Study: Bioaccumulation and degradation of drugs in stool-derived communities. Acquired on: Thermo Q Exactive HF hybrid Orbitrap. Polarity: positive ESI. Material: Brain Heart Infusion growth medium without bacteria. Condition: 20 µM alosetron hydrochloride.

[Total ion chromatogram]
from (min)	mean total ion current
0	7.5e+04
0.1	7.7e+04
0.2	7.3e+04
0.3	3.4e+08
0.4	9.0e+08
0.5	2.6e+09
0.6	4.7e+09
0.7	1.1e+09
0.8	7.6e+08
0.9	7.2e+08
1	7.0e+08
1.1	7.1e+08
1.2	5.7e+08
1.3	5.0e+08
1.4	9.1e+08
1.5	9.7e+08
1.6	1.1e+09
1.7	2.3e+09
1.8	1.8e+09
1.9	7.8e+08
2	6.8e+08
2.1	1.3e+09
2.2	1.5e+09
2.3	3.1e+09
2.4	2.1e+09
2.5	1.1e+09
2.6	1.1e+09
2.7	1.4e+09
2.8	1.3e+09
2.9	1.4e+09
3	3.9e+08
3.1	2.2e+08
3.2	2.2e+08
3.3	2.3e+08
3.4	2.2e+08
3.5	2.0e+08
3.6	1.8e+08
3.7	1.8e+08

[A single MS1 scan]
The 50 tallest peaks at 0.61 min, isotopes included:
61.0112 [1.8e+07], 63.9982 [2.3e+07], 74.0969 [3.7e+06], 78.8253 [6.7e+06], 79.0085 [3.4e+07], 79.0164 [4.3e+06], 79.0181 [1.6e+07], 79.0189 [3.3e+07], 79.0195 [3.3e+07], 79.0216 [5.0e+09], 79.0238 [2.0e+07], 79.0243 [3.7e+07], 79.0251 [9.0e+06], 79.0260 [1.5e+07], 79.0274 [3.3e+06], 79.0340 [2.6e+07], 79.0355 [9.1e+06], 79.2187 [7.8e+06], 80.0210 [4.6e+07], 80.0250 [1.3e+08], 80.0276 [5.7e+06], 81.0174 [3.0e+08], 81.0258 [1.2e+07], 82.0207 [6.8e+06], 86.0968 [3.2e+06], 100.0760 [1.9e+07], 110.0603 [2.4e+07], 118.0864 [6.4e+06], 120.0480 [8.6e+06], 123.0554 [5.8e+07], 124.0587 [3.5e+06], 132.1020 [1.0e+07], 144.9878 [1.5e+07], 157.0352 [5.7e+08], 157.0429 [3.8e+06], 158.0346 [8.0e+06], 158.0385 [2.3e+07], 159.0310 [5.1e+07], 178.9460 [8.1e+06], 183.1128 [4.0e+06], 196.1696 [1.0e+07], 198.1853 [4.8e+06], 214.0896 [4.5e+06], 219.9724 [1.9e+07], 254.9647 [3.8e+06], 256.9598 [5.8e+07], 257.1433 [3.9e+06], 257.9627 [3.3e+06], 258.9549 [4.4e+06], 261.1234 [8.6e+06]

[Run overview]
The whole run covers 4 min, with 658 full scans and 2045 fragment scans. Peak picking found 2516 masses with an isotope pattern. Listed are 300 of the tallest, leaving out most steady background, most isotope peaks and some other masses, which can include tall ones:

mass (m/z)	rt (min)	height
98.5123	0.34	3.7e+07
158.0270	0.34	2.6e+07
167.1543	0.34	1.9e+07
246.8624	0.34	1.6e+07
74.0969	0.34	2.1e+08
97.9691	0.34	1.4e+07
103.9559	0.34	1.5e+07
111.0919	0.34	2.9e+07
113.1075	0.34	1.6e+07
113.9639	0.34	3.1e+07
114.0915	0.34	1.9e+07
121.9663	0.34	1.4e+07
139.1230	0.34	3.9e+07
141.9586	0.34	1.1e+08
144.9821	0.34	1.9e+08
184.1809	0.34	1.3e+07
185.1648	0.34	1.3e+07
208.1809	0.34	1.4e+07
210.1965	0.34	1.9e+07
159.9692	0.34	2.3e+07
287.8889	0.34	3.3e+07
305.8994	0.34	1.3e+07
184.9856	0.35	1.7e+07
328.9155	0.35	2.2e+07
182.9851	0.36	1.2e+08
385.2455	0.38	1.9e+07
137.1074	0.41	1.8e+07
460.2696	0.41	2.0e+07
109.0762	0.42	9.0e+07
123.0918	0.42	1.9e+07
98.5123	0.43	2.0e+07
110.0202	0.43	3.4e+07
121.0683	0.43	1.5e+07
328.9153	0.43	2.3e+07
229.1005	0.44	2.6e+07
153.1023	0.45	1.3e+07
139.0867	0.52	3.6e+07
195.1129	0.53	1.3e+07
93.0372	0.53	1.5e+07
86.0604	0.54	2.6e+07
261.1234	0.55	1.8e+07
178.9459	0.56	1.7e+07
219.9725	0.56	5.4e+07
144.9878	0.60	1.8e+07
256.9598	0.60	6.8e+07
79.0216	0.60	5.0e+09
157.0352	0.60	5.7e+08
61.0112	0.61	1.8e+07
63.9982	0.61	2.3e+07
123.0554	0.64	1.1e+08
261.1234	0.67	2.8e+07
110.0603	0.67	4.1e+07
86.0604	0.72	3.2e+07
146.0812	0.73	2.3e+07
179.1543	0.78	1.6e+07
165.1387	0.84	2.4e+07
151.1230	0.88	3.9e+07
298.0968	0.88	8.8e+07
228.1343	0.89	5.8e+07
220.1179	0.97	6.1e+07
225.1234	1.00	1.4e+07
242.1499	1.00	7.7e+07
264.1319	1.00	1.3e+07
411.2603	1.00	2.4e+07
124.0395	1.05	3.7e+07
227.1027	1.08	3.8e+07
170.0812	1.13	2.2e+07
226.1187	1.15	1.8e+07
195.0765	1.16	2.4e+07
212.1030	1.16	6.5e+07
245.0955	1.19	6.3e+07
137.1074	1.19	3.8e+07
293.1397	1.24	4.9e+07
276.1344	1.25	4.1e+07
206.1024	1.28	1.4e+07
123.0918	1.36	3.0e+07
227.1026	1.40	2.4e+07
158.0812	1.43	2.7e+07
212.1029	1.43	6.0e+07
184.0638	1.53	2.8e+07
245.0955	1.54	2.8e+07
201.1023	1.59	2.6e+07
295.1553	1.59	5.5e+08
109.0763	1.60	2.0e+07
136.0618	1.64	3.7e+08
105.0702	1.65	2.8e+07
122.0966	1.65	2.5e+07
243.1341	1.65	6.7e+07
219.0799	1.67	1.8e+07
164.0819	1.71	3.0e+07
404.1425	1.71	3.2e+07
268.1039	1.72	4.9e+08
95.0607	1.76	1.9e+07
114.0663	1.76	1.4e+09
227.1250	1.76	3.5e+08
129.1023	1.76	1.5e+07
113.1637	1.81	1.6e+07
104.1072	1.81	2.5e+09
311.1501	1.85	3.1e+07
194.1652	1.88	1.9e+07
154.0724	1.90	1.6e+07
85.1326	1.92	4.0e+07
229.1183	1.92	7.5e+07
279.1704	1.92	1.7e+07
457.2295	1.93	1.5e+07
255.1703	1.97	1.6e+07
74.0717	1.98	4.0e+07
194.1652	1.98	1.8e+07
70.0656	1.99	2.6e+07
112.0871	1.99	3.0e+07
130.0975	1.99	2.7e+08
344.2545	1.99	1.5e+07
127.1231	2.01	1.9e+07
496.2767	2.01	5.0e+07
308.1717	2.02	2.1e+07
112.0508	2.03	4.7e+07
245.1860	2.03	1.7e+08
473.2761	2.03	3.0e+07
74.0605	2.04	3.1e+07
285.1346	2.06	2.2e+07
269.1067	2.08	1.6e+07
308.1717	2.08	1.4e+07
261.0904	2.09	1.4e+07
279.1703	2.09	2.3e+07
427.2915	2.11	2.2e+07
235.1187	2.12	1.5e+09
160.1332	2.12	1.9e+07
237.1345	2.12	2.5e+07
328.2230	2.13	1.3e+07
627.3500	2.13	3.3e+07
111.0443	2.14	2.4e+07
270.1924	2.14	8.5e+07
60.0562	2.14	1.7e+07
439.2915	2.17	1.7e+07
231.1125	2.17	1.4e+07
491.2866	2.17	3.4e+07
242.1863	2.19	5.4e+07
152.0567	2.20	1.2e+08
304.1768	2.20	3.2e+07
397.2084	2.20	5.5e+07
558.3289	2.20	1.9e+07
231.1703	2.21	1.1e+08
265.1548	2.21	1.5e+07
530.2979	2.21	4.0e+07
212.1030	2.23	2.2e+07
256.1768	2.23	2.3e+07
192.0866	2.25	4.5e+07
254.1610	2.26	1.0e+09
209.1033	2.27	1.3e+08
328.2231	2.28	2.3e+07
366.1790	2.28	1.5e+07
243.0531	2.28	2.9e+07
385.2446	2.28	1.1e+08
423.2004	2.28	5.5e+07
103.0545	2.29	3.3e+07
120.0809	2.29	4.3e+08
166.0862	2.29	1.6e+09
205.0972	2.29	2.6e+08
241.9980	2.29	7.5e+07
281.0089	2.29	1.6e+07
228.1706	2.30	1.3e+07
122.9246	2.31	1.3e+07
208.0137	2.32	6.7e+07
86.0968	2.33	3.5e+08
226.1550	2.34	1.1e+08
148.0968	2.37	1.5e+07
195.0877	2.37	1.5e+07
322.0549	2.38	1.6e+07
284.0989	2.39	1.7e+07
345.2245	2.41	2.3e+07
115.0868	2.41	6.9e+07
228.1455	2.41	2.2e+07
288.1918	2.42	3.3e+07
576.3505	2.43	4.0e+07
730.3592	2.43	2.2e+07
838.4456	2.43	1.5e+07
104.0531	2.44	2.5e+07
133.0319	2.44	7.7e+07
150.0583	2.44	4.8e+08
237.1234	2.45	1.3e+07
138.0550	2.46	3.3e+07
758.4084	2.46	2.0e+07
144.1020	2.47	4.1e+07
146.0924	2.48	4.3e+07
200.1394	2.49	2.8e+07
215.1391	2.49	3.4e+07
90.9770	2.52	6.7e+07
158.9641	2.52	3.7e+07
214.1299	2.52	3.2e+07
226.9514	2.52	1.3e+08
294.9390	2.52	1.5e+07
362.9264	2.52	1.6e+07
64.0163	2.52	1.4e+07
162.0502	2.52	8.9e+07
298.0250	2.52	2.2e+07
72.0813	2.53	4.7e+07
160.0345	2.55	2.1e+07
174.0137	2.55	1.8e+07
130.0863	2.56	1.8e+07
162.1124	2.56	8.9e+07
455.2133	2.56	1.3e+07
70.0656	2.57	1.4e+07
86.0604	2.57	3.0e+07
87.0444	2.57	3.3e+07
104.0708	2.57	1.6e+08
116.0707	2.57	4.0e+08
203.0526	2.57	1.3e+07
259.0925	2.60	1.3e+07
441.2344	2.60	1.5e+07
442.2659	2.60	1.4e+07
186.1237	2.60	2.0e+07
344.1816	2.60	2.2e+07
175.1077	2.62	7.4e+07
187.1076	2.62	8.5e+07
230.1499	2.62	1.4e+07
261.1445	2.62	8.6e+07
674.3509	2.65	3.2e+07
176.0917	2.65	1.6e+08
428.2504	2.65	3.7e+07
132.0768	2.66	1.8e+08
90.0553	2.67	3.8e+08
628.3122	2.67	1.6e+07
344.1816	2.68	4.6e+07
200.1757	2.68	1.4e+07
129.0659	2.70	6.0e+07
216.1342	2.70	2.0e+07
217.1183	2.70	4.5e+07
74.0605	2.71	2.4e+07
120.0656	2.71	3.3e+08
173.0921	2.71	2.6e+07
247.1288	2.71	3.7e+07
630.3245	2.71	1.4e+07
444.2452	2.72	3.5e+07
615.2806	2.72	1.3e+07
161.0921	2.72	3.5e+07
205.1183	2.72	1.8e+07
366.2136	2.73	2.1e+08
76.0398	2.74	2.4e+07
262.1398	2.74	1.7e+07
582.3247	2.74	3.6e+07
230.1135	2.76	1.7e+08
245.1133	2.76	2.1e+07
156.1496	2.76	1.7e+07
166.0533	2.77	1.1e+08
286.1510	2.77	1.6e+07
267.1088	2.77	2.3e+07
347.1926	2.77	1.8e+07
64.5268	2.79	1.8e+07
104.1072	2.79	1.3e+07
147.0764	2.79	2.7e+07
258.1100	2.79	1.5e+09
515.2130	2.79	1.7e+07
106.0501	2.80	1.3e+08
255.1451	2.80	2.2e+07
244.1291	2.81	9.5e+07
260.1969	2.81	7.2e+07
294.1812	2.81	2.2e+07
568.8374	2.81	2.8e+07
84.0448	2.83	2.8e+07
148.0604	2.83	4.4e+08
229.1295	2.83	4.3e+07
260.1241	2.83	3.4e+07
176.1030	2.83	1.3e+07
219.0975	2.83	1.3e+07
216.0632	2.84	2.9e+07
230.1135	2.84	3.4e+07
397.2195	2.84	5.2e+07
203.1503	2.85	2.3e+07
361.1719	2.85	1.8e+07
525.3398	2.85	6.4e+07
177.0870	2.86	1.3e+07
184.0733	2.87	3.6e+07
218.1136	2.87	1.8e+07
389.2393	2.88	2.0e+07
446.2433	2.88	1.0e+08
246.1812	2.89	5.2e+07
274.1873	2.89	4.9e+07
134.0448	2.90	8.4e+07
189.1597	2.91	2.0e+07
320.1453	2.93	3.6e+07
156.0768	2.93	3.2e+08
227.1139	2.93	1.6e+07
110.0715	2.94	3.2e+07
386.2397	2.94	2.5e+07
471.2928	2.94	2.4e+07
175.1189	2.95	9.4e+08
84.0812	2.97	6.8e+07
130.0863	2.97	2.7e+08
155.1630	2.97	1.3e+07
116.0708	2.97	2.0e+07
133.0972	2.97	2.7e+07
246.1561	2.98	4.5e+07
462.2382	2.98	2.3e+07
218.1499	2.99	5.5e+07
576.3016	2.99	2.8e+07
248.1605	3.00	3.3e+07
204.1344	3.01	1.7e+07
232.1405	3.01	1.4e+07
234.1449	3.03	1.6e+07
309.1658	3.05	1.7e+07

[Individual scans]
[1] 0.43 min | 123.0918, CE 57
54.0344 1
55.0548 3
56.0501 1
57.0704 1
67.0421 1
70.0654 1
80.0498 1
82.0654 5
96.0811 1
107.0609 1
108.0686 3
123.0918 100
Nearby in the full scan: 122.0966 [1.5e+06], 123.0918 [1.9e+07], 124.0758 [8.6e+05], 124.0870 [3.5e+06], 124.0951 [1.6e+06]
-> Level 2: 2,3,5-Trimethylpyrazine | C7H10N2 | [M+H]+ | Cc1cnc(C)c(C)n1. (Organoheterocyclic compounds / Diazines).
Peak assignments:
- m/z 123.0918 precursor
- m/z 108.0686 C6H8N2+•
- m/z 96.0811 C6H10N+ (HCN lost)
- m/z 82.0654 C5H8N+ (C2H3N lost)
- m/z 80.0498 C5H6N+ (C2H5N lost)
- m/z 70.0654 C4H8N+ (C3H3N lost)
- m/z 56.0501 C3H6N+ (C4H5N lost)
- m/z 55.0548 C4H7+ (C3H4N2 lost)
- m/z 54.0344 C3H4N+ (C4H7N lost)

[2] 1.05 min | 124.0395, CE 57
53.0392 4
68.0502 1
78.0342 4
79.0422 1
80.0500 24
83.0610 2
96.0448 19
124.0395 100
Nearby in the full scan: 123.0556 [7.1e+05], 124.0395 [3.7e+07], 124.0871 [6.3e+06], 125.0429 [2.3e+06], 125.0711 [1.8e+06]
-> C6H5NO2, seen as [M+H]+. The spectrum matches nicotinic acid, O=C(O)c1cccnc1 (MSI level 2). Alternative with the same formula: Isonicotinic acid (O=C(O)c1ccncc1).
Peak assignments:
- m/z 124.0395 precursor
- m/z 96.0448 C5H6NO+ (CO lost)
- m/z 80.0500 C5H6N+ (CO2 lost)
- m/z 78.0342 C5H4N+ (CH2O2 lost)
- m/z 68.0502 C4H6N+ (C2O2 lost)
- m/z 53.0392 C4H5+ (C2HNO2 lost)

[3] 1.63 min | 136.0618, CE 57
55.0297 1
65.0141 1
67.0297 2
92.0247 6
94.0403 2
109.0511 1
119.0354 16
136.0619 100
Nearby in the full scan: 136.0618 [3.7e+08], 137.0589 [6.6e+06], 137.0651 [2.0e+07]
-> C5H5N5, seen as [M+H]+. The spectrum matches Adenine, Nc1nc[nH]c2ncnc1-2 (MSI level 2). Class: Organoheterocyclic compounds / Imidazopyrimidines.
Peak assignments:
- m/z 136.0619 precursor
- m/z 119.0354 C5H3N4+ (NH3 lost)
- m/z 109.0511 C4H5N4+ (HCN lost)
- m/z 94.0403 C4H4N3+ (CH2N2 lost)
- m/z 92.0247 C4H2N3+ (CH4N2 lost)
- m/z 67.0297 C3H3N2+ (C2H3N3 lost)
- m/z 65.0141 C3HN2+ (C2H5N3 lost)
- m/z 55.0297 C2H3N2+ (C3H3N3 lost)

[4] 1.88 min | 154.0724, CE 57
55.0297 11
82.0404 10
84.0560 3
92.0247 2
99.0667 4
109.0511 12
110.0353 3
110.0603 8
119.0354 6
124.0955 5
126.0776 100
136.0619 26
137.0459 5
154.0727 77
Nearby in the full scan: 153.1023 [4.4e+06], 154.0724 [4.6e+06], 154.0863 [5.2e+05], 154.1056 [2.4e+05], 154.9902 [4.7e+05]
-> C5H7N5O, [M+H]+, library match (level 2). SMILES Nc1ncnc(N)c1NC=O No standard was run, so an isomer is possible.
Peak assignments:
- m/z 154.0727 precursor
- m/z 137.0459 C5H5N4O+ (NH3 lost)
- m/z 136.0619 C5H6N5+ (H2O lost)
- m/z 119.0354 C5H3N4+ (H2O + NH3 lost)
- m/z 110.0353 C4H4N3O+ (CH4N2 lost)
- m/z 109.0511 C4H5N4+ (CH3NO lost)
- m/z 92.0247 C4H2N3+ (CH6N2O lost)
- m/z 84.0560 C3H6N3+ (C2H2N2O lost)
- m/z 82.0404 C3H4N3+ (C2H4N2O lost)
- m/z 55.0297 C2H3N2+ (C3H5N3O lost)

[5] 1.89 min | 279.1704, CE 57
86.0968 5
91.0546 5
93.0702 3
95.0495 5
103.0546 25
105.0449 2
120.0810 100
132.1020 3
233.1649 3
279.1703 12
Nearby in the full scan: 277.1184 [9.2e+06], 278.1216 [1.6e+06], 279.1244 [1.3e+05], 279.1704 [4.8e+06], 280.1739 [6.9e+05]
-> [M+H]+ of C15H22N2O3; a weak lead is 2-[[(2S)-2-amino-3-phenylpropanoyl]amino]hexanoic acid, CCCCC(NC(=O)C(N)Cc1ccccc1)C(=O)O or something close to it.
Peak assignments:
- m/z 279.1703 precursor
- m/z 120.0810 C8H10N+
- m/z 103.0546 C8H7+
- m/z 95.0495 C6H7O+
- m/z 91.0546 C7H7+
- m/z 86.0968 C5H12N+

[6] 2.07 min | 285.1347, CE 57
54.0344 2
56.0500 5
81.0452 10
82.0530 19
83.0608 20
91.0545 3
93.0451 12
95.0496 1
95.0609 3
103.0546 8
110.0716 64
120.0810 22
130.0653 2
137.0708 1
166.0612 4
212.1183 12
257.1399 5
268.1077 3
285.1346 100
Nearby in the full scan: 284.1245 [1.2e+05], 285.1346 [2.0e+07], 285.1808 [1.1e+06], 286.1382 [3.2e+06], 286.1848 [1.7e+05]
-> [M+H]+ of C15H16N4O2; a weak lead is CYCLO(-HIS-PHE), O=C1NC(Cc2cnc[nH]2)C(=O)NC1Cc1ccccc1 or something close to it. Class: Carboxylic acids and derivatives.
Peak assignments:
- m/z 285.1346 precursor
- m/z 257.1399 C14H17N4O+ (CO lost)
- m/z 212.1183 C13H14N3+ (C2H3NO2 lost)
- m/z 166.0612 C7H8N3O2+
- m/z 120.0810 C8H10N+
- m/z 110.0716 C5H8N3+
- m/z 103.0546 C8H7+
- m/z 95.0609 C5H7N2+
- m/z 93.0451 C5H5N2+
- m/z 91.0545 C7H7+
- m/z 83.0608 C4H7N2+
- m/z 81.0452 C4H5N2+
- m/z 56.0500 C3H6N+

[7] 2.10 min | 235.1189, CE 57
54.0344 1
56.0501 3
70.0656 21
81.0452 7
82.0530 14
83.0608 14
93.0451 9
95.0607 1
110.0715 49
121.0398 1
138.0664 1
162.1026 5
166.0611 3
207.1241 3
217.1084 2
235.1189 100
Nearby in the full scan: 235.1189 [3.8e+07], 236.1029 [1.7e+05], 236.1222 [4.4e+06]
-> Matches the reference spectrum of Cyclo(his-pro). Formula C11H14N4O2, ion [M+H]+, structure [nH]1cncc1CC1NC(=O)C2CCCN2C1=O. (Organic acids and derivatives > Carboxylic acids and derivatives).
Peak assignments:
- m/z 235.1189 precursor
- m/z 217.1084 C11H13N4O+ (H2O lost)
- m/z 207.1241 C10H15N4O+ (CO lost)
- m/z 166.0611 C7H8N3O2+ (C4H7N lost)
- m/z 162.1026 C9H12N3+ (C2H3NO2 lost)
- m/z 138.0664 C6H8N3O+ (C5H7NO lost)
- m/z 121.0398 C6H5N2O+
- m/z 110.0715 C5H8N3+ histidine immonium
- m/z 95.0607 C5H7N2+
- m/z 93.0451 C5H5N2+
- m/z 83.0608 C4H7N2+
- m/z 81.0452 C4H5N2+
- m/z 70.0656 C4H8N+ pyrrolinium (proline/pyrrolidine immonium)
- m/z 56.0501 C3H6N+
- m/z 54.0344 C3H4N+

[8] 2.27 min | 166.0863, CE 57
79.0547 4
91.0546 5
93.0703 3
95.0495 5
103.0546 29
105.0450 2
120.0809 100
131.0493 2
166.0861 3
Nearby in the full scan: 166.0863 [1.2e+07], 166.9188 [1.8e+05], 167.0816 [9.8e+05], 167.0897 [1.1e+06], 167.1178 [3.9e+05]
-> [M+H]+, C9H11NO2, NC(Cc1ccccc1)C(=O)O, Phenylalanine [level 2]. Compound class: Organic acids and derivatives > Carboxylic acids and derivatives.
Peak assignments:
- m/z 166.0861 precursor
- m/z 120.0809 C8H10N+ phenylalanine immonium
- m/z 103.0546 C8H7+ (CH5NO2 lost)
- m/z 95.0495 C6H7O+ (C3H5NO lost)
- m/z 93.0703 C7H9+ (C2H3NO2 lost)
- m/z 91.0546 C7H7+ benzyl/tropylium
- m/z 79.0547 C6H7+ (C3H5NO2 lost)

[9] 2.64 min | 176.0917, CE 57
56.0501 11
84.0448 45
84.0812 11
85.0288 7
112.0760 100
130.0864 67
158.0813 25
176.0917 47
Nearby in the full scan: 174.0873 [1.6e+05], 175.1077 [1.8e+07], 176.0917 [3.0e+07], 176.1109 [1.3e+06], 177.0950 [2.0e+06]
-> C7H13NO4, [M+H]+, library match (level 2). SMILES CCNC(CCC(=O)O)C(=O)O.
Peak assignments:
- m/z 176.0917 precursor
- m/z 158.0813 C7H12NO3+ (H2O lost)
- m/z 130.0864 C6H12NO2+ (CH2O2 lost)
- m/z 112.0760 C6H10NO+ (CH2O2 + H2O lost)
- m/z 85.0288 C4H5O2+ (C3H9NO2 lost)
- m/z 84.0812 C5H10N+ (C2H4O4 lost)
- m/z 84.0448 C4H6NO+ (C3H8O3 lost)

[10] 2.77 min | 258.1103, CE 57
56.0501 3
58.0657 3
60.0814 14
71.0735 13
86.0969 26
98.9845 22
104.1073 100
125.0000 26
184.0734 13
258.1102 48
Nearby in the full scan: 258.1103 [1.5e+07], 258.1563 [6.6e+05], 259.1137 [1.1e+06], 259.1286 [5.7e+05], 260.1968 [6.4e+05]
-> Level 2: Glycero-3-phosphocholine | C8H20NO6P | [M+H]+ | C[N+](C)(C)CCOP(=O)([O-])OCC(O)CO A positional isomer or stereoisomer could give the same spectrum. Class: Lipids and lipid-like molecules > Glycerophospholipids.
Peak assignments:
- m/z 258.1102 precursor
- m/z 184.0734 C5H15NO4P+ (C3H6O2 lost)
- m/z 125.0000 C2H6O4P+
- m/z 104.1073 C5H14NO+
- m/z 98.9845 H4O4P+
- m/z 86.0969 C5H12N+
- m/z 60.0814 C3H10N+
- m/z 58.0657 C3H8N+
- m/z 56.0501 C3H6N+

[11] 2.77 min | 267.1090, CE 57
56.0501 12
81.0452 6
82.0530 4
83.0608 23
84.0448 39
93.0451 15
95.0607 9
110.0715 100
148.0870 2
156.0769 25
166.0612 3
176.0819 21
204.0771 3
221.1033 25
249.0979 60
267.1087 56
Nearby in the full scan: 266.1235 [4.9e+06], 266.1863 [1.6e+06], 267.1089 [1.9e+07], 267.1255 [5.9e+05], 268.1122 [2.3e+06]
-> [M+H]+ of C11H14N4O4; a weak lead is O=C1CCC(C(=O)NC(Cc2cnc[nH]2)C(=O)O)N1 or something close to it. Class: Carboxylic acids and derivatives.
Peak assignments:
- m/z 267.1087 precursor
- m/z 249.0979 C11H13N4O3+ (H2O lost)
- m/z 221.1033 C10H13N4O2+ (CH2O2 lost)
- m/z 176.0819 C9H10N3O+ (C2H5NO3 lost)
- m/z 156.0769 C6H10N3O2+
- m/z 110.0715 C5H8N3+
- m/z 95.0607 C5H7N2+
- m/z 93.0451 C5H5N2+
- m/z 84.0448 C4H6NO+
- m/z 83.0608 C4H7N2+
- m/z 81.0452 C4H5N2+
- m/z 56.0501 C3H6N+

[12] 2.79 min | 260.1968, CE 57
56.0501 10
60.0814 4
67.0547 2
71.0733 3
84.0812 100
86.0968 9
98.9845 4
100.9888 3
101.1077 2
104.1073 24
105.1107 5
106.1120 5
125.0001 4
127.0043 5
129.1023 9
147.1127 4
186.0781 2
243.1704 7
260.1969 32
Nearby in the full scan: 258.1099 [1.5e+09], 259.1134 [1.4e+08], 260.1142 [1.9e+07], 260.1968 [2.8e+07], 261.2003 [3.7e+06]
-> C12H25N3O3, [M+H]+: H-Lys-Leu-OH or an isomer (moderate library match). CC(C)CC(NC(=O)C(N)CCCCN)C(=O)O. Compound class: Organic acids and derivatives / Carboxylic acids and derivatives.
Peak assignments:
- m/z 260.1969 precursor
- m/z 243.1704 C12H23N2O3+ (NH3 lost)
- m/z 147.1127 C6H15N2O2+
- m/z 129.1023 C6H13N2O+
- m/z 101.1077 C5H13N2+
- m/z 86.0968 C5H12N+
- m/z 84.0812 C5H10N+
- m/z 67.0547 C5H7+
- m/z 56.0501 C3H6N+

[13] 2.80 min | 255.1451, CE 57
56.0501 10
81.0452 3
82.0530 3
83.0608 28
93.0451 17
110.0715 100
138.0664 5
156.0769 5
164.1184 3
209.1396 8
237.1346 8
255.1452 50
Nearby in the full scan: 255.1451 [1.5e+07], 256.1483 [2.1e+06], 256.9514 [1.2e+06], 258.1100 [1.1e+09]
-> [M+H]+ of C11H18N4O3. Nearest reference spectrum histidyl-dl-valine, CC(C)C(NC(=O)C(N)Cc1c[nH]cn1)C(=O)O; the fit is partial, so an isomer is as likely. Compound class: Carboxylic acids and derivatives.
Peak assignments:
- m/z 255.1452 precursor
- m/z 237.1346 C11H17N4O2+ (H2O lost)
- m/z 209.1396 C10H17N4O+ (CH2O2 lost)
- m/z 164.1184 C9H14N3+ (C2H5NO3 lost)
- m/z 156.0769 C6H10N3O2+ (C5H9NO lost)
- m/z 138.0664 C6H8N3O+
- m/z 110.0715 C5H8N3+
- m/z 93.0451 C5H5N2+
- m/z 83.0608 C4H7N2+

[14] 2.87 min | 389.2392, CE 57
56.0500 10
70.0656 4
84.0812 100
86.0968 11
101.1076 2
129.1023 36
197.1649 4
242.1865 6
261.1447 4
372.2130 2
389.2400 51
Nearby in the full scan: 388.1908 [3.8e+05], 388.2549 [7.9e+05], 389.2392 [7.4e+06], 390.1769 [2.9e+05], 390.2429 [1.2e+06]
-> [M+H]+ of C17H32N4O6; a weak lead is Lys-Ile-Glu, CCC(C)C(NC(=O)C(N)CCCCN)C(=O)NC(CCC(=O)O)C(=O)O or something close to it. Class: Polypeptides.
Structure candidates for C17H32N4O6 [M+H]+, most likely first:
- Lys-Ile-Glu, CCC(C)C(NC(=O)C(N)CCCCN)C(=O)NC(CCC(=O)O)C(=O)O: 0.30
- Lys-Leu-Glu, CC(C)CC(NC(=O)C(N)CCCCN)C(=O)NC(CCC(=O)O)C(=O)O: 0.11
- other: 0.59
Peak assignments:
- m/z 389.2400 precursor
- m/z 242.1865 C12H24N3O2+
- m/z 197.1649 C11H21N2O+
- m/z 129.1023 C6H13N2O+
- m/z 86.0968 C5H12N+
- m/z 84.0812 C5H10N+
- m/z 56.0500 C3H6N+

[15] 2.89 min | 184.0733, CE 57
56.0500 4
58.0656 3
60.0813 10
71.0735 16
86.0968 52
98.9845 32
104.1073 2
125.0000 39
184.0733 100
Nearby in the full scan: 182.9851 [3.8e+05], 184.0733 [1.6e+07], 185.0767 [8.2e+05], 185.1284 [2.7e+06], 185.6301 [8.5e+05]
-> [M]+ of Phosphocholine (C5H15NO4P); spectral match. C[N+](C)(C)CCOP(=O)(O)O. (Organic nitrogen compounds / Organonitrogen compounds).
Peak assignments:
- m/z 184.0733 precursor
- m/z 125.0000 C2H6O4P+ (C3H9N lost)
- m/z 104.1073 C5H14NO+ choline
- m/z 98.9845 H4O4P+ (C5H11N lost)
- m/z 86.0968 C5H12N+ (H3PO4 lost)
- m/z 60.0813 C3H10N+ protonated trimethylamine
- m/z 58.0656 C3H8N+ dimethyliminium
- m/z 56.0500 C3H6N+

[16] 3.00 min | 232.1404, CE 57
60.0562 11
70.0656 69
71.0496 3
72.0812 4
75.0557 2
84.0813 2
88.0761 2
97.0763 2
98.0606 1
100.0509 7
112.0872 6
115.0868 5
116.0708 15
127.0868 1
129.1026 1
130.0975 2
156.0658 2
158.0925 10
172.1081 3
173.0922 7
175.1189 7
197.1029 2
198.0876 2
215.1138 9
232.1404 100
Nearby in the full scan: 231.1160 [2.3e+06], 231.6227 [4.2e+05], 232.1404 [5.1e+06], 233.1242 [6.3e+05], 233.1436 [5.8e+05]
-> [M+H]+ of C8H17N5O3; a weak lead is Gly-Arg, N=C(N)NCCCC(NC(=O)CN)C(=O)O or something close to it.
Peak assignments:
- m/z 232.1404 precursor
- m/z 215.1138 C8H15N4O3+ (NH3 lost)
- m/z 175.1189 C6H15N4O2+ (C2H3NO lost)
- m/z 173.0922 C7H13N2O3+ (CH5N3 lost)
- m/z 172.1081 C7H14N3O2+ (CH4N2O lost)
- m/z 158.0925 C6H12N3O2+ (C2H6N2O lost)
- m/z 116.0708 C5H10NO2+
- m/z 115.0868 C5H11N2O+
- m/z 112.0872 C5H10N3+
- m/z 100.0509 C3H6N3O+
- m/z 72.0812 C4H10N+
- m/z 71.0496 C4H7O+
- m/z 70.0656 C4H8N+

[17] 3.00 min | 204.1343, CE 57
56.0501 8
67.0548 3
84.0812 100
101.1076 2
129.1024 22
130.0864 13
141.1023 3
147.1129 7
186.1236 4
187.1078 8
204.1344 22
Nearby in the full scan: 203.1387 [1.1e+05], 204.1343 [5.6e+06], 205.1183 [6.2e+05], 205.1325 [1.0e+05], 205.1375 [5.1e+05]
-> [M+H]+ of C8H17N3O3; a weak lead is GK dipeptide, NCCCCC(NC(=O)CN)C(=O)O or something close to it. Class: Carboxylic acids and derivatives.
Peak assignments:
- m/z 204.1344 precursor
- m/z 187.1078 C8H15N2O3+ (NH3 lost)
- m/z 147.1129 C6H15N2O2+ (C2H3NO lost)
- m/z 130.0864 C6H12NO2+ (C2H6N2O lost)
- m/z 129.1024 C6H13N2O+ (C2H5NO2 lost)
- m/z 84.0812 C5H10N+
- m/z 56.0501 C3H6N+

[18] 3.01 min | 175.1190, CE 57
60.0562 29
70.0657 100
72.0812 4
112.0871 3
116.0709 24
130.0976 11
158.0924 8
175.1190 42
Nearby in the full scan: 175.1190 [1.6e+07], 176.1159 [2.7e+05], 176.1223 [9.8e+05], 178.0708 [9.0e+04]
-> Neutral formula C6H14N4O2 ([M+H]+); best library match Arginine, SMILES N=C(N)NCCCC(N)C(=O)O.
Peak assignments:
- m/z 175.1190 precursor
- m/z 158.0924 C6H12N3O2+ (NH3 lost)
- m/z 130.0976 C5H12N3O+ (CH3NO lost)
- m/z 116.0709 C5H10NO2+ (CH5N3 lost)
- m/z 112.0871 C5H10N3+ (CH5NO2 lost)
- m/z 72.0812 C4H10N+
- m/z 70.0657 C4H8N+

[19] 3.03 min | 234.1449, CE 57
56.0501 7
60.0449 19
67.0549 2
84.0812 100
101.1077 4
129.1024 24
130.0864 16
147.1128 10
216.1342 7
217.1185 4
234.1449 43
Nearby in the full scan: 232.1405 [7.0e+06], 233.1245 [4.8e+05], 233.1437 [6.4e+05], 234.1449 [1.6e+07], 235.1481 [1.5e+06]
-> [M+H]+ of C9H19N3O4; probably Seryl-lysine, NCCCCC(NC(=O)C(N)CO)C(=O)O or a near isomer.
Peak assignments:
- m/z 234.1449 precursor
- m/z 217.1185 C9H17N2O4+ (NH3 lost)
- m/z 216.1342 C9H18N3O3+ (H2O lost)
- m/z 147.1128 C6H15N2O2+ (C3H5NO2 lost)
- m/z 130.0864 C6H12NO2+
- m/z 129.1024 C6H13N2O+
- m/z 101.1077 C5H13N2+
- m/z 84.0812 C5H10N+
- m/z 60.0449 C2H6NO+
- m/z 56.0501 C3H6N+

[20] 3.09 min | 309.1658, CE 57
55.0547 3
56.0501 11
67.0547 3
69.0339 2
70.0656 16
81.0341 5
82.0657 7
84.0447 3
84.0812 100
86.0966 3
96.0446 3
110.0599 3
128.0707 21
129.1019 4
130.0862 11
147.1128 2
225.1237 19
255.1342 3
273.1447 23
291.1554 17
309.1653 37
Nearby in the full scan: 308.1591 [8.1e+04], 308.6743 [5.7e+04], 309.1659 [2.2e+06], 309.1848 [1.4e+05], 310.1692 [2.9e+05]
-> C12H24N2O7, [M+H]+: fructosyl-lysine or an isomer (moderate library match). NC(CCCCNCC(=O)C(O)C(O)C(O)CO)C(=O)O.
Peak assignments:
- m/z 309.1653 precursor
- m/z 291.1554 C12H23N2O6+ (H2O lost)
- m/z 273.1447 C12H21N2O5+ (2 H2O lost)
- m/z 255.1342 C12H19N2O4+ (3 H2O lost)
- m/z 225.1237 C11H17N2O3+
- m/z 147.1128 C6H15N2O2+
- m/z 130.0862 C6H12NO2+
- m/z 128.0707 C6H10NO2+
- m/z 110.0599 C6H8NO+
- m/z 96.0446 C5H6NO+
- m/z 84.0812 C5H10N+
- m/z 82.0657 C5H8N+
- m/z 81.0341 C5H5O+
- m/z 70.0656 C4H8N+
- m/z 69.0339 C4H5O+
- m/z 67.0547 C5H7+
- m/z 56.0501 C3H6N+
- m/z 55.0547 C4H7+

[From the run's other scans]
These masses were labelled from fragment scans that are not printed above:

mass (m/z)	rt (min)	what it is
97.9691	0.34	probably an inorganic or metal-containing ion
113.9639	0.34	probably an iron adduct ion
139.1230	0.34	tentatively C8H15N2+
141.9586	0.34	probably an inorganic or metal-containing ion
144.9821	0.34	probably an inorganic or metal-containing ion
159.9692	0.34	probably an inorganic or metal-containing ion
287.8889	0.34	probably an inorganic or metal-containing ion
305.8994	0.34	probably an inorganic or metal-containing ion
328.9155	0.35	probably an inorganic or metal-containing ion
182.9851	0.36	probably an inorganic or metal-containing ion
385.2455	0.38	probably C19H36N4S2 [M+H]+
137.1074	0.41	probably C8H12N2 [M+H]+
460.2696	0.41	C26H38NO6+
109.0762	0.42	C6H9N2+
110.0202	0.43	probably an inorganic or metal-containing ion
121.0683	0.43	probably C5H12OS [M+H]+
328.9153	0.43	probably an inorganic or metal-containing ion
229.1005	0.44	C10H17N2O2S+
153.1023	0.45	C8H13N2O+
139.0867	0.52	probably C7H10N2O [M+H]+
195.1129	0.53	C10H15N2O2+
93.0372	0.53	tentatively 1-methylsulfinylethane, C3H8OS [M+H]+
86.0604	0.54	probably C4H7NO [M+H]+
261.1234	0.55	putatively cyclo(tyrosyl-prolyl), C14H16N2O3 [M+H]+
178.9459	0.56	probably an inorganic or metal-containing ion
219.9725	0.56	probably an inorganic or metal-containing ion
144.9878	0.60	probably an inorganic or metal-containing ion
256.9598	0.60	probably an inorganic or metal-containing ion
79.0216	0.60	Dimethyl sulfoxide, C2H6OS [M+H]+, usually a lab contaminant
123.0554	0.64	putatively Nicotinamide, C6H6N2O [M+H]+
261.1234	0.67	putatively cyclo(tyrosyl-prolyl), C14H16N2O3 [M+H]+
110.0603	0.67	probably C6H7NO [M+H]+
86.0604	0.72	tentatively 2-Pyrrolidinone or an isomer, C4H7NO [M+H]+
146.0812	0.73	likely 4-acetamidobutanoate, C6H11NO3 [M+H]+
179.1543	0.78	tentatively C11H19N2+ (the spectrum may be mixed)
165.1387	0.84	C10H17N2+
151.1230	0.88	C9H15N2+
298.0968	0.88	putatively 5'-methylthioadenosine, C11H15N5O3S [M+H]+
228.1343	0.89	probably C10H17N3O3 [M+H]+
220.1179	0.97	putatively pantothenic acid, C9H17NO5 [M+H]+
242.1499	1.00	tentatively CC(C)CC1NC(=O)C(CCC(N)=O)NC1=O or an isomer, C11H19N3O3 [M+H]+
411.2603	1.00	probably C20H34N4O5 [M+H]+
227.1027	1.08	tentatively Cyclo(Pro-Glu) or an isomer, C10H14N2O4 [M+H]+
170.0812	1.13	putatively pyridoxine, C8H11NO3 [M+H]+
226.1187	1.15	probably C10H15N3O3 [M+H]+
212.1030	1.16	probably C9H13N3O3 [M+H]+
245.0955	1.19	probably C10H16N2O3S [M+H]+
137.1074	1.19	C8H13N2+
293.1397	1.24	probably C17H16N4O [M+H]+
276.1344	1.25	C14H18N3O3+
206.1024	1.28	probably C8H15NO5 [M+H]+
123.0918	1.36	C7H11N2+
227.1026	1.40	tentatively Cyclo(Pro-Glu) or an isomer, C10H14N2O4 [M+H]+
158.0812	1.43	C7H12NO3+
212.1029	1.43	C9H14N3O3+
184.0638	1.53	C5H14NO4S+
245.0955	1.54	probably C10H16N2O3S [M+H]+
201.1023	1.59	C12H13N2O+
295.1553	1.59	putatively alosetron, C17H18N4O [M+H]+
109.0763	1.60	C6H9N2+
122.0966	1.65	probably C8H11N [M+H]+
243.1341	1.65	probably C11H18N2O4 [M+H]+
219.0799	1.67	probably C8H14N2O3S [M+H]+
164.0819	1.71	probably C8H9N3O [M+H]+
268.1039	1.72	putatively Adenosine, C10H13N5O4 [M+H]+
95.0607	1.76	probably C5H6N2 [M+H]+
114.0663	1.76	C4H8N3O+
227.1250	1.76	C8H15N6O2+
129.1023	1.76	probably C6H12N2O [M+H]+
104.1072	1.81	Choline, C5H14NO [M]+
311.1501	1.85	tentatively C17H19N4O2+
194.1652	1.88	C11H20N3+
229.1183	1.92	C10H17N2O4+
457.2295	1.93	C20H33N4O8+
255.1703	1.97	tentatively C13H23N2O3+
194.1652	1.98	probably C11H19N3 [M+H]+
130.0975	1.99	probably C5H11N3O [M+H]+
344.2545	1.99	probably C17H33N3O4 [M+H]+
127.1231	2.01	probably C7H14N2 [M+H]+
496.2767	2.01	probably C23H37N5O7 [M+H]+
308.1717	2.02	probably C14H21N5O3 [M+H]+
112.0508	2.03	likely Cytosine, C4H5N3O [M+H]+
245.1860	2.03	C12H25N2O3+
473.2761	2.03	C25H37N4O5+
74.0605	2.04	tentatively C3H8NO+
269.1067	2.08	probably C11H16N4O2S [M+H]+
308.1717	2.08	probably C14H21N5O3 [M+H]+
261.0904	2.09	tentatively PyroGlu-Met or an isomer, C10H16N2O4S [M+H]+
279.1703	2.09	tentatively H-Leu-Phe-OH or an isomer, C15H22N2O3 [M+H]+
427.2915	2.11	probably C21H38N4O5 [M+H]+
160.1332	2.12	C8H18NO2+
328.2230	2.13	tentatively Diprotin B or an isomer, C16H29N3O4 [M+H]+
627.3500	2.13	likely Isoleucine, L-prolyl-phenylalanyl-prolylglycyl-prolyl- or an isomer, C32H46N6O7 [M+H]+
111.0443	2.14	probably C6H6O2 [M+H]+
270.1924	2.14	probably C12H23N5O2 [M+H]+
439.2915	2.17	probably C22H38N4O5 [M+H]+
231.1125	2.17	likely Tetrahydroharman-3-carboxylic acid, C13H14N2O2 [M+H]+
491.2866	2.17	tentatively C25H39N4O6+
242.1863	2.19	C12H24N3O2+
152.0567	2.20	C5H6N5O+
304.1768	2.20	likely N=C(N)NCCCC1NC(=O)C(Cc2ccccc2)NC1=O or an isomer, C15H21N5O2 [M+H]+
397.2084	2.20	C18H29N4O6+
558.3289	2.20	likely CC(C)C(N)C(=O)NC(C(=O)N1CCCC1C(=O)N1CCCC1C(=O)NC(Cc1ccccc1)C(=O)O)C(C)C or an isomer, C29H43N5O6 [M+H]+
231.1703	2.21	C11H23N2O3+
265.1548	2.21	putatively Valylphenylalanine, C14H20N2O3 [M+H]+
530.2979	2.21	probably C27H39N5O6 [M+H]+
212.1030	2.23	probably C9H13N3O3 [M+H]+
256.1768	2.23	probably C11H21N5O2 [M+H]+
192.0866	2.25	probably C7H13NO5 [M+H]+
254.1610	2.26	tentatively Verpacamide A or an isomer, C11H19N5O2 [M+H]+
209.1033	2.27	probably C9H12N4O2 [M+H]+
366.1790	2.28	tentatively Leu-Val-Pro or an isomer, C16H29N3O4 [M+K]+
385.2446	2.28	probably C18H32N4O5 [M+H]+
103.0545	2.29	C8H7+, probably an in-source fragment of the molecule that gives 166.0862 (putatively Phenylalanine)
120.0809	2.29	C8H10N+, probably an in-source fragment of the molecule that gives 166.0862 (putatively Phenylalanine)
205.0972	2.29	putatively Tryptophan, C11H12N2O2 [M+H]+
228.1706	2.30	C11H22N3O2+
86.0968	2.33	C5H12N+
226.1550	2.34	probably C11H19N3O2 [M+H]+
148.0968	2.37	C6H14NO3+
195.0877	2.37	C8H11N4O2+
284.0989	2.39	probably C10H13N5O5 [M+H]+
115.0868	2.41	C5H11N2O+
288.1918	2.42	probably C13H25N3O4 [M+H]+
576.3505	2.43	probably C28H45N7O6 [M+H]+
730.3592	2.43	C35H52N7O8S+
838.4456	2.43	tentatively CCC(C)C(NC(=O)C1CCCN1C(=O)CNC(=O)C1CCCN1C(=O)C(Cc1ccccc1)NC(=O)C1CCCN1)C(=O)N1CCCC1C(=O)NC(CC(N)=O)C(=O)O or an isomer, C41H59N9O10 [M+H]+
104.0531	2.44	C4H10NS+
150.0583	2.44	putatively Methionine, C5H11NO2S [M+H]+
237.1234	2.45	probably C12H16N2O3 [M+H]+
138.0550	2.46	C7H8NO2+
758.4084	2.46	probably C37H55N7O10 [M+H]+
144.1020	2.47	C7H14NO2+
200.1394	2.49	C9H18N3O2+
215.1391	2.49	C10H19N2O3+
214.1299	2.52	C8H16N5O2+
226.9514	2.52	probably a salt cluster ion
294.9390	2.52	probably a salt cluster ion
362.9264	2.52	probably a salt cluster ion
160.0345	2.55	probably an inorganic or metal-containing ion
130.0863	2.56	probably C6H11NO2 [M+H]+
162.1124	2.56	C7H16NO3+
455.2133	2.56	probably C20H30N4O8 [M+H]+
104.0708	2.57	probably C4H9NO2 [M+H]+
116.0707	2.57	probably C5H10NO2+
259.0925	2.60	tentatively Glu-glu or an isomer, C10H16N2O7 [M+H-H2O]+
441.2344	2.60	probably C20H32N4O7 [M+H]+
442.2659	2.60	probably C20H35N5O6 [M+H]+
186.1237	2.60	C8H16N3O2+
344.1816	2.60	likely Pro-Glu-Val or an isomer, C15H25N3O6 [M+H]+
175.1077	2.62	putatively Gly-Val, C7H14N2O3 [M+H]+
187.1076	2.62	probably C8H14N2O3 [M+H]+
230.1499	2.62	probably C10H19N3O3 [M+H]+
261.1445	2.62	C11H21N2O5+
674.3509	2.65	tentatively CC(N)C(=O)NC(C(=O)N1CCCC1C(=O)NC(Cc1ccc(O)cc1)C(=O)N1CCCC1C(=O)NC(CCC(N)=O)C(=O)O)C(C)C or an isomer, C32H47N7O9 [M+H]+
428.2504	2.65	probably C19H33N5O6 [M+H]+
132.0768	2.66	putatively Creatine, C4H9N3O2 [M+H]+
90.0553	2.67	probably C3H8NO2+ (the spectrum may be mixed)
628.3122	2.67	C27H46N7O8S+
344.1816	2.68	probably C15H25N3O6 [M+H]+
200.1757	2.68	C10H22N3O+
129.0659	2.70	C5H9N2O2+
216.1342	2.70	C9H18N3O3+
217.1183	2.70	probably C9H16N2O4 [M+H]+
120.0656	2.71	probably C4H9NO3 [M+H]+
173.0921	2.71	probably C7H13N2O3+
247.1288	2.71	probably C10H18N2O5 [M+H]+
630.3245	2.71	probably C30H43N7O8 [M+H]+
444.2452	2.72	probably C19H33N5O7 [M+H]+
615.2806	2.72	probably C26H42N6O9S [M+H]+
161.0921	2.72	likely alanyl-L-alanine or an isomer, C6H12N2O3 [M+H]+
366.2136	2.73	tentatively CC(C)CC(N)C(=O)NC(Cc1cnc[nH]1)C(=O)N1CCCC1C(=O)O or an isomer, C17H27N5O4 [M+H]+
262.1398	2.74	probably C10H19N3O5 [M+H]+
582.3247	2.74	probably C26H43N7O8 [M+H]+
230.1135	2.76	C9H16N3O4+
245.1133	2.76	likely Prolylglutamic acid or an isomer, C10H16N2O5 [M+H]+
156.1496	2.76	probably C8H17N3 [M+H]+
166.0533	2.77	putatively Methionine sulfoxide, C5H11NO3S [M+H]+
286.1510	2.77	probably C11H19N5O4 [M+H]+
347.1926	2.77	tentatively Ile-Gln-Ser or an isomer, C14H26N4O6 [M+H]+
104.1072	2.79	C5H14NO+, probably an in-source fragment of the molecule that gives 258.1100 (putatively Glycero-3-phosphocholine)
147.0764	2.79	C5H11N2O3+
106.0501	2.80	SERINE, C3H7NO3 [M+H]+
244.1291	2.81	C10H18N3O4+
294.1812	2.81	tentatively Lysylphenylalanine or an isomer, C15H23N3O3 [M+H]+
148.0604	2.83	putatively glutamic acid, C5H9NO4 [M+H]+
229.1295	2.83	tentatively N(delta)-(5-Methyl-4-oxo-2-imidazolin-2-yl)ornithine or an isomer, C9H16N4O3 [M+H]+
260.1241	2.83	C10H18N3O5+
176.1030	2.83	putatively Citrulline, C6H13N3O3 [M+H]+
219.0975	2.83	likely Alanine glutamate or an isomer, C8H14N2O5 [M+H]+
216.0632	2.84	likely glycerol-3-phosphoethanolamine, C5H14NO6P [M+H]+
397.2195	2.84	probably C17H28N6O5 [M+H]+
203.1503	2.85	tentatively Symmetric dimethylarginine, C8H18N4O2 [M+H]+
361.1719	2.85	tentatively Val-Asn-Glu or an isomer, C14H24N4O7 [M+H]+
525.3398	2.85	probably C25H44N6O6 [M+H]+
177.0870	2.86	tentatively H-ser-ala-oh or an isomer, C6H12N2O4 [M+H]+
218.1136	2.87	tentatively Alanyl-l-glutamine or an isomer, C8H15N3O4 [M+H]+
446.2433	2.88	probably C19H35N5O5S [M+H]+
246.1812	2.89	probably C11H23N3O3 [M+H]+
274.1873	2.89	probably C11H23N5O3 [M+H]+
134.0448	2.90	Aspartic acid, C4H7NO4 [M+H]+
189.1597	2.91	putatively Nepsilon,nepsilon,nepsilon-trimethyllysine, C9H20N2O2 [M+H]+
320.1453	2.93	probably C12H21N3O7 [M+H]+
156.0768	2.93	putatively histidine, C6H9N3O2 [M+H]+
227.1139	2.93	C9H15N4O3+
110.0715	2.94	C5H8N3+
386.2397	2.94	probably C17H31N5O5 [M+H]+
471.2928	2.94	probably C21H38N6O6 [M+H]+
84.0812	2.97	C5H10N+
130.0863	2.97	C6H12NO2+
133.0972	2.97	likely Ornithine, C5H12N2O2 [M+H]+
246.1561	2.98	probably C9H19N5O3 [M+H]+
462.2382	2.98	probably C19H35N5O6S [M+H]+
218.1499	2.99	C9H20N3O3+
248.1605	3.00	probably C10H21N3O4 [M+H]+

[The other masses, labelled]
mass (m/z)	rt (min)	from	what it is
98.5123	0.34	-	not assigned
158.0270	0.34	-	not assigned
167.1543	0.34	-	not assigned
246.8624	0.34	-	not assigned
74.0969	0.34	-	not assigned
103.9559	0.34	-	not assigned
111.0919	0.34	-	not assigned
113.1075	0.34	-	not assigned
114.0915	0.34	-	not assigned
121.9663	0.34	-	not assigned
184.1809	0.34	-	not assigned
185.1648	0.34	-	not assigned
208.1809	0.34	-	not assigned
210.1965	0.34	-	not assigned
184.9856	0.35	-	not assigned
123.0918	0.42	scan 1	putatively 2,3,5-Trimethylpyrazine, C7H10N2 [M+H]+
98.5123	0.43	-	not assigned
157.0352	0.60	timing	probably [2M+H]+ of the molecule that gives 79.0216 (Dimethyl sulfoxide), usually a lab contaminant
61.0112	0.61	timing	probably [M+H-H2O]+ of the molecule that gives 79.0216 (Dimethyl sulfoxide), usually a lab contaminant
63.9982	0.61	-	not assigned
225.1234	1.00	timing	probably [M+H-NH3]+ of the molecule that gives 242.1499 (tentatively CC(C)CC1NC(=O)C(CCC(N)=O)NC1=O or an isomer)
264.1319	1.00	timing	probably [M+Na]+ of the molecule that gives 242.1499 (tentatively CC(C)CC1NC(=O)C(CCC(N)=O)NC1=O or an isomer)
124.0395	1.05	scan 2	putatively nicotinic acid or an isomer, C6H5NO2 [M+H]+
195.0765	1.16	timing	probably [M+H-NH3]+ of the molecule that gives 212.1030 (C9H13N3O3)
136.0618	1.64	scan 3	putatively Adenine, C5H5N5 [M+H]+
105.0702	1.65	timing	probably [M+H-NH3]+ of the molecule that gives 122.0966 (C8H11N)
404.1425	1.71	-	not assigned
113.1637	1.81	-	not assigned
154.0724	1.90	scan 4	putatively Nc1ncnc(N)c1NC=O, C5H7N5O [M+H]+
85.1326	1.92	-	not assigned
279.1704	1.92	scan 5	tentatively 2-[[(2S)-2-amino-3-phenylpropanoyl]amino]hexanoic acid or an isomer, C15H22N2O3 [M+H]+
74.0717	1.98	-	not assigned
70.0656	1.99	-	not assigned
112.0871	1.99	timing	probably [M+H-H2O]+ of the molecule that gives 130.0975 (C5H11N3O)
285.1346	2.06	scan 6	tentatively CYCLO(-HIS-PHE) or an isomer, C15H16N4O2 [M+H]+
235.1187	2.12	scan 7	putatively Cyclo(his-pro), C11H14N4O2 [M+H]+
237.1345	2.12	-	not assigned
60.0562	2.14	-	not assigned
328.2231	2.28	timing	probably [M+H]+ of the molecule that gives 366.1790 (tentatively Leu-Val-Pro or an isomer)
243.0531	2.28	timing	probably [M+K]+ of the molecule that gives 205.0972 (putatively Tryptophan)
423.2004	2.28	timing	probably [M+K]+ of the molecule that gives 385.2446 (C18H32N4O5)
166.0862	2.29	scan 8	putatively Phenylalanine, C9H11NO2 [M+H]+
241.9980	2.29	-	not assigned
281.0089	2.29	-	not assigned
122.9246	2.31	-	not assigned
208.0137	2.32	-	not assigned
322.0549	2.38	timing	probably [M+K]+ of the molecule that gives 284.0989 (C10H13N5O5)
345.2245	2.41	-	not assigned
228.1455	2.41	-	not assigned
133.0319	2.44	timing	probably [M+H-NH3]+ of the molecule that gives 150.0583 (putatively Methionine)
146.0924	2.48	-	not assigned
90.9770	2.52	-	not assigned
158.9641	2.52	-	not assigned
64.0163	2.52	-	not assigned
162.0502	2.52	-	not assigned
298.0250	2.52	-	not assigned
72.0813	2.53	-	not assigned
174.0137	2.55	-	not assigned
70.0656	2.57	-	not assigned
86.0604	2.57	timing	probably [M+H-H2O]+ of the molecule that gives 104.0708 (C4H9NO2)
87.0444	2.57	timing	probably [M+H-NH3]+ of the molecule that gives 104.0708 (C4H9NO2)
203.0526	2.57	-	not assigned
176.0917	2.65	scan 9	putatively CCNC(CCC(=O)O)C(=O)O, C7H13NO4 [M+H]+
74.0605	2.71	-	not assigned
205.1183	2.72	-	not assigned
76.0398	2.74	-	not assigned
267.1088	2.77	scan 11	tentatively O=C1CCC(C(=O)NC(Cc2cnc[nH]2)C(=O)O)N1 or an isomer, C11H14N4O4 [M+H]+
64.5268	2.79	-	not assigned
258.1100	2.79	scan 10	putatively Glycero-3-phosphocholine, C8H20NO6P [M+H]+
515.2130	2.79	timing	probably [2M+H]+ of the molecule that gives 258.1100 (putatively Glycero-3-phosphocholine)
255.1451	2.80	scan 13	tentatively histidyl-dl-valine or an isomer, C11H18N4O3 [M+H]+
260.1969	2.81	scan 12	tentatively H-Lys-Leu-OH or an isomer, C12H25N3O3 [M+H]+
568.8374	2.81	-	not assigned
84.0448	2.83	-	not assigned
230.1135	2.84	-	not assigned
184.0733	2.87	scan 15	putatively Phosphocholine, C5H15NO4P [M]+
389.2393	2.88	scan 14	tentatively Lys-Ile-Glu or an isomer, C17H32N4O6 [M+H]+
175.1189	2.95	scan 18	putatively Arginine, C6H14N4O2 [M+H]+
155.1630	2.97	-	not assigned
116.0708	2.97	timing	probably [M+H-NH3]+ of the molecule that gives 133.0972 (likely Ornithine)
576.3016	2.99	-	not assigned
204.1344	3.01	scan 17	tentatively GK dipeptide or an isomer, C8H17N3O3 [M+H]+
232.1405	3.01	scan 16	tentatively Gly-Arg or an isomer, C8H17N5O3 [M+H]+
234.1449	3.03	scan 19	likely Seryl-lysine or an isomer, C9H19N3O4 [M+H]+
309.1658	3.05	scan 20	tentatively fructosyl-lysine or an isomer, C12H24N2O7 [M+H]+

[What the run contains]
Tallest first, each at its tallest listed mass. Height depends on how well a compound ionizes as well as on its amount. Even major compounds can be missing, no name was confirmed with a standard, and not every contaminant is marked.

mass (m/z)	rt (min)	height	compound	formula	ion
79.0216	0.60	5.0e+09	Dimethyl sulfoxide, usually a lab contaminant	C2H6OS	[M+H]+
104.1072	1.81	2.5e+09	Choline	C5H14NO	[M]+
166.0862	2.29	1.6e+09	putatively Phenylalanine	C9H11NO2	[M+H]+
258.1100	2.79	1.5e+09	putatively Glycero-3-phosphocholine	C8H20NO6P	[M+H]+
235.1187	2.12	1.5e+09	putatively Cyclo(his-pro)	C11H14N4O2	[M+H]+
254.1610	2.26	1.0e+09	tentatively Verpacamide A or an isomer	C11H19N5O2	[M+H]+
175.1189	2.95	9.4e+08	putatively Arginine	C6H14N4O2	[M+H]+
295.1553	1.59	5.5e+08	putatively alosetron	C17H18N4O	[M+H]+
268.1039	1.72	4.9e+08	putatively Adenosine	C10H13N5O4	[M+H]+
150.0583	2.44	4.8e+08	putatively Methionine	C5H11NO2S	[M+H]+
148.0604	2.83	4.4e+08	putatively glutamic acid	C5H9NO4	[M+H]+
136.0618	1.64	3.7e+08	putatively Adenine	C5H5N5	[M+H]+
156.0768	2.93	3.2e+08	putatively histidine	C6H9N3O2	[M+H]+
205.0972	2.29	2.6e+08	putatively Tryptophan	C11H12N2O2	[M+H]+
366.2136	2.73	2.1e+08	tentatively CC(C)CC(N)C(=O)NC(Cc1cnc[nH]1)C(=O)N1CCCC1C(=O)O or an isomer	C17H27N5O4	[M+H]+
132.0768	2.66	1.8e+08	putatively Creatine	C4H9N3O2	[M+H]+
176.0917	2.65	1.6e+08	putatively CCNC(CCC(=O)O)C(=O)O	C7H13NO4	[M+H]+
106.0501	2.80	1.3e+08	SERINE	C3H7NO3	[M+H]+
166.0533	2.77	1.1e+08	putatively Methionine sulfoxide	C5H11NO3S	[M+H]+
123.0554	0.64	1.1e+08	putatively Nicotinamide	C6H6N2O	[M+H]+
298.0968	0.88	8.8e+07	putatively 5'-methylthioadenosine	C11H15N5O3S	[M+H]+
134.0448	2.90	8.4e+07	Aspartic acid	C4H7NO4	[M+H]+
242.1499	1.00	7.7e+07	tentatively CC(C)CC1NC(=O)C(CCC(N)=O)NC1=O or an isomer	C11H19N3O3	[M+H]+
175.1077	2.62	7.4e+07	putatively Gly-Val	C7H14N2O3	[M+H]+
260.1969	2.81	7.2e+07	tentatively H-Lys-Leu-OH or an isomer	C12H25N3O3	[M+H]+
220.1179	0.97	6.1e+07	putatively pantothenic acid	C9H17NO5	[M+H]+
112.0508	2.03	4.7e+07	likely Cytosine	C4H5N3O	[M+H]+
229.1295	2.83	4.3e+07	tentatively N(delta)-(5-Methyl-4-oxo-2-imidazolin-2-yl)ornithine or an isomer	C9H16N4O3	[M+H]+
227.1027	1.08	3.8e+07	tentatively Cyclo(Pro-Glu) or an isomer	C10H14N2O4	[M+H]+
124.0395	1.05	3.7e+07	putatively nicotinic acid or an isomer	C6H5NO2	[M+H]+
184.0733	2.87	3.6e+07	putatively Phosphocholine	C5H15NO4P	[M]+
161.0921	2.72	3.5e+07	likely alanyl-L-alanine or an isomer	C6H12N2O3	[M+H]+
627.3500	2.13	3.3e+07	likely Isoleucine, L-prolyl-phenylalanyl-prolylglycyl-prolyl- or an isomer	C32H46N6O7	[M+H]+
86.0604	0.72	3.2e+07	tentatively 2-Pyrrolidinone or an isomer	C4H7NO	[M+H]+
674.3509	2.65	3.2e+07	tentatively CC(N)C(=O)NC(C(=O)N1CCCC1C(=O)NC(Cc1ccc(O)cc1)C(=O)N1CCCC1C(=O)NC(CCC(N)=O)C(=O)O)C(C)C or an isomer	C32H47N7O9	[M+H]+
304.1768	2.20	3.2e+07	likely N=C(N)NCCCC1NC(=O)C(Cc2ccccc2)NC1=O or an isomer	C15H21N5O2	[M+H]+
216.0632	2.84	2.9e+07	likely glycerol-3-phosphoethanolamine	C5H14NO6P	[M+H]+
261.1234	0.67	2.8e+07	putatively cyclo(tyrosyl-prolyl)	C14H16N2O3	[M+H]+
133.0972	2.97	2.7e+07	likely Ornithine	C5H12N2O2	[M+H]+
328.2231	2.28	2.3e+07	tentatively Leu-Val-Pro or an isomer	C16H29N3O4	probably [M+H]+
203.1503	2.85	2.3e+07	tentatively Symmetric dimethylarginine	C8H18N4O2	[M+H]+
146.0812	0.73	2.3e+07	likely 4-acetamidobutanoate	C6H11NO3	[M+H]+
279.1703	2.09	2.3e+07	tentatively H-Leu-Phe-OH or an isomer	C15H22N2O3	[M+H]+
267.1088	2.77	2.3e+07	tentatively O=C1CCC(C(=O)NC(Cc2cnc[nH]2)C(=O)O)N1 or an isomer	C11H14N4O4	[M+H]+
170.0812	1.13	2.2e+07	putatively pyridoxine	C8H11NO3	[M+H]+
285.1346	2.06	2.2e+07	tentatively CYCLO(-HIS-PHE) or an isomer	C15H16N4O2	[M+H]+
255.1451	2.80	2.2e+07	tentatively histidyl-dl-valine or an isomer	C11H18N4O3	[M+H]+
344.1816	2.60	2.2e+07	likely Pro-Glu-Val or an isomer	C15H25N3O6	[M+H]+
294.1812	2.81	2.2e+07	tentatively Lysylphenylalanine or an isomer	C15H23N3O3	[M+H]+
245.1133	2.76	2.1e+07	likely Prolylglutamic acid or an isomer	C10H16N2O5	[M+H]+
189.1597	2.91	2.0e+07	putatively Nepsilon,nepsilon,nepsilon-trimethyllysine	C9H20N2O2	[M+H]+
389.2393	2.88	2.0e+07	tentatively Lys-Ile-Glu or an isomer	C17H32N4O6	[M+H]+
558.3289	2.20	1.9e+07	likely CC(C)C(N)C(=O)NC(C(=O)N1CCCC1C(=O)N1CCCC1C(=O)NC(Cc1ccccc1)C(=O)O)C(C)C or an isomer	C29H43N5O6	[M+H]+
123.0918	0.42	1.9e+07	putatively 2,3,5-Trimethylpyrazine	C7H10N2	[M+H]+
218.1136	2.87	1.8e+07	tentatively Alanyl-l-glutamine or an isomer	C8H15N3O4	[M+H]+
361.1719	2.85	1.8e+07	tentatively Val-Asn-Glu or an isomer	C14H24N4O7	[M+H]+
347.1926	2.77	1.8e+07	tentatively Ile-Gln-Ser or an isomer	C14H26N4O6	[M+H]+
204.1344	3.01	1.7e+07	tentatively GK dipeptide or an isomer	C8H17N3O3	[M+H]+
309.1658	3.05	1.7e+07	tentatively fructosyl-lysine or an isomer	C12H24N2O7	[M+H]+
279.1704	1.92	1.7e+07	tentatively 2-[[(2S)-2-amino-3-phenylpropanoyl]amino]hexanoic acid or an isomer	C15H22N2O3	[M+H]+
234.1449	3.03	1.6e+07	likely Seryl-lysine or an isomer	C9H19N3O4	[M+H]+
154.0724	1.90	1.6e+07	putatively Nc1ncnc(N)c1NC=O	C5H7N5O	[M+H]+
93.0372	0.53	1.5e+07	tentatively 1-methylsulfinylethane	C3H8OS	[M+H]+
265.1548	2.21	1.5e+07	putatively Valylphenylalanine	C14H20N2O3	[M+H]+
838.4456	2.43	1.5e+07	tentatively CCC(C)C(NC(=O)C1CCCN1C(=O)CNC(=O)C1CCCN1C(=O)C(Cc1ccccc1)NC(=O)C1CCCN1)C(=O)N1CCCC1C(=O)NC(CC(N)=O)C(=O)O or an isomer	C41H59N9O10	[M+H]+
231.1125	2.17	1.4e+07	likely Tetrahydroharman-3-carboxylic acid	C13H14N2O2	[M+H]+
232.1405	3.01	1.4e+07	tentatively Gly-Arg or an isomer	C8H17N5O3	[M+H]+
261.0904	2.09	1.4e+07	tentatively PyroGlu-Met or an isomer	C10H16N2O4S	[M+H]+
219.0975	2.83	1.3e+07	likely Alanine glutamate or an isomer	C8H14N2O5	[M+H]+
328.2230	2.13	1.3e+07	tentatively Diprotin B or an isomer	C16H29N3O4	[M+H]+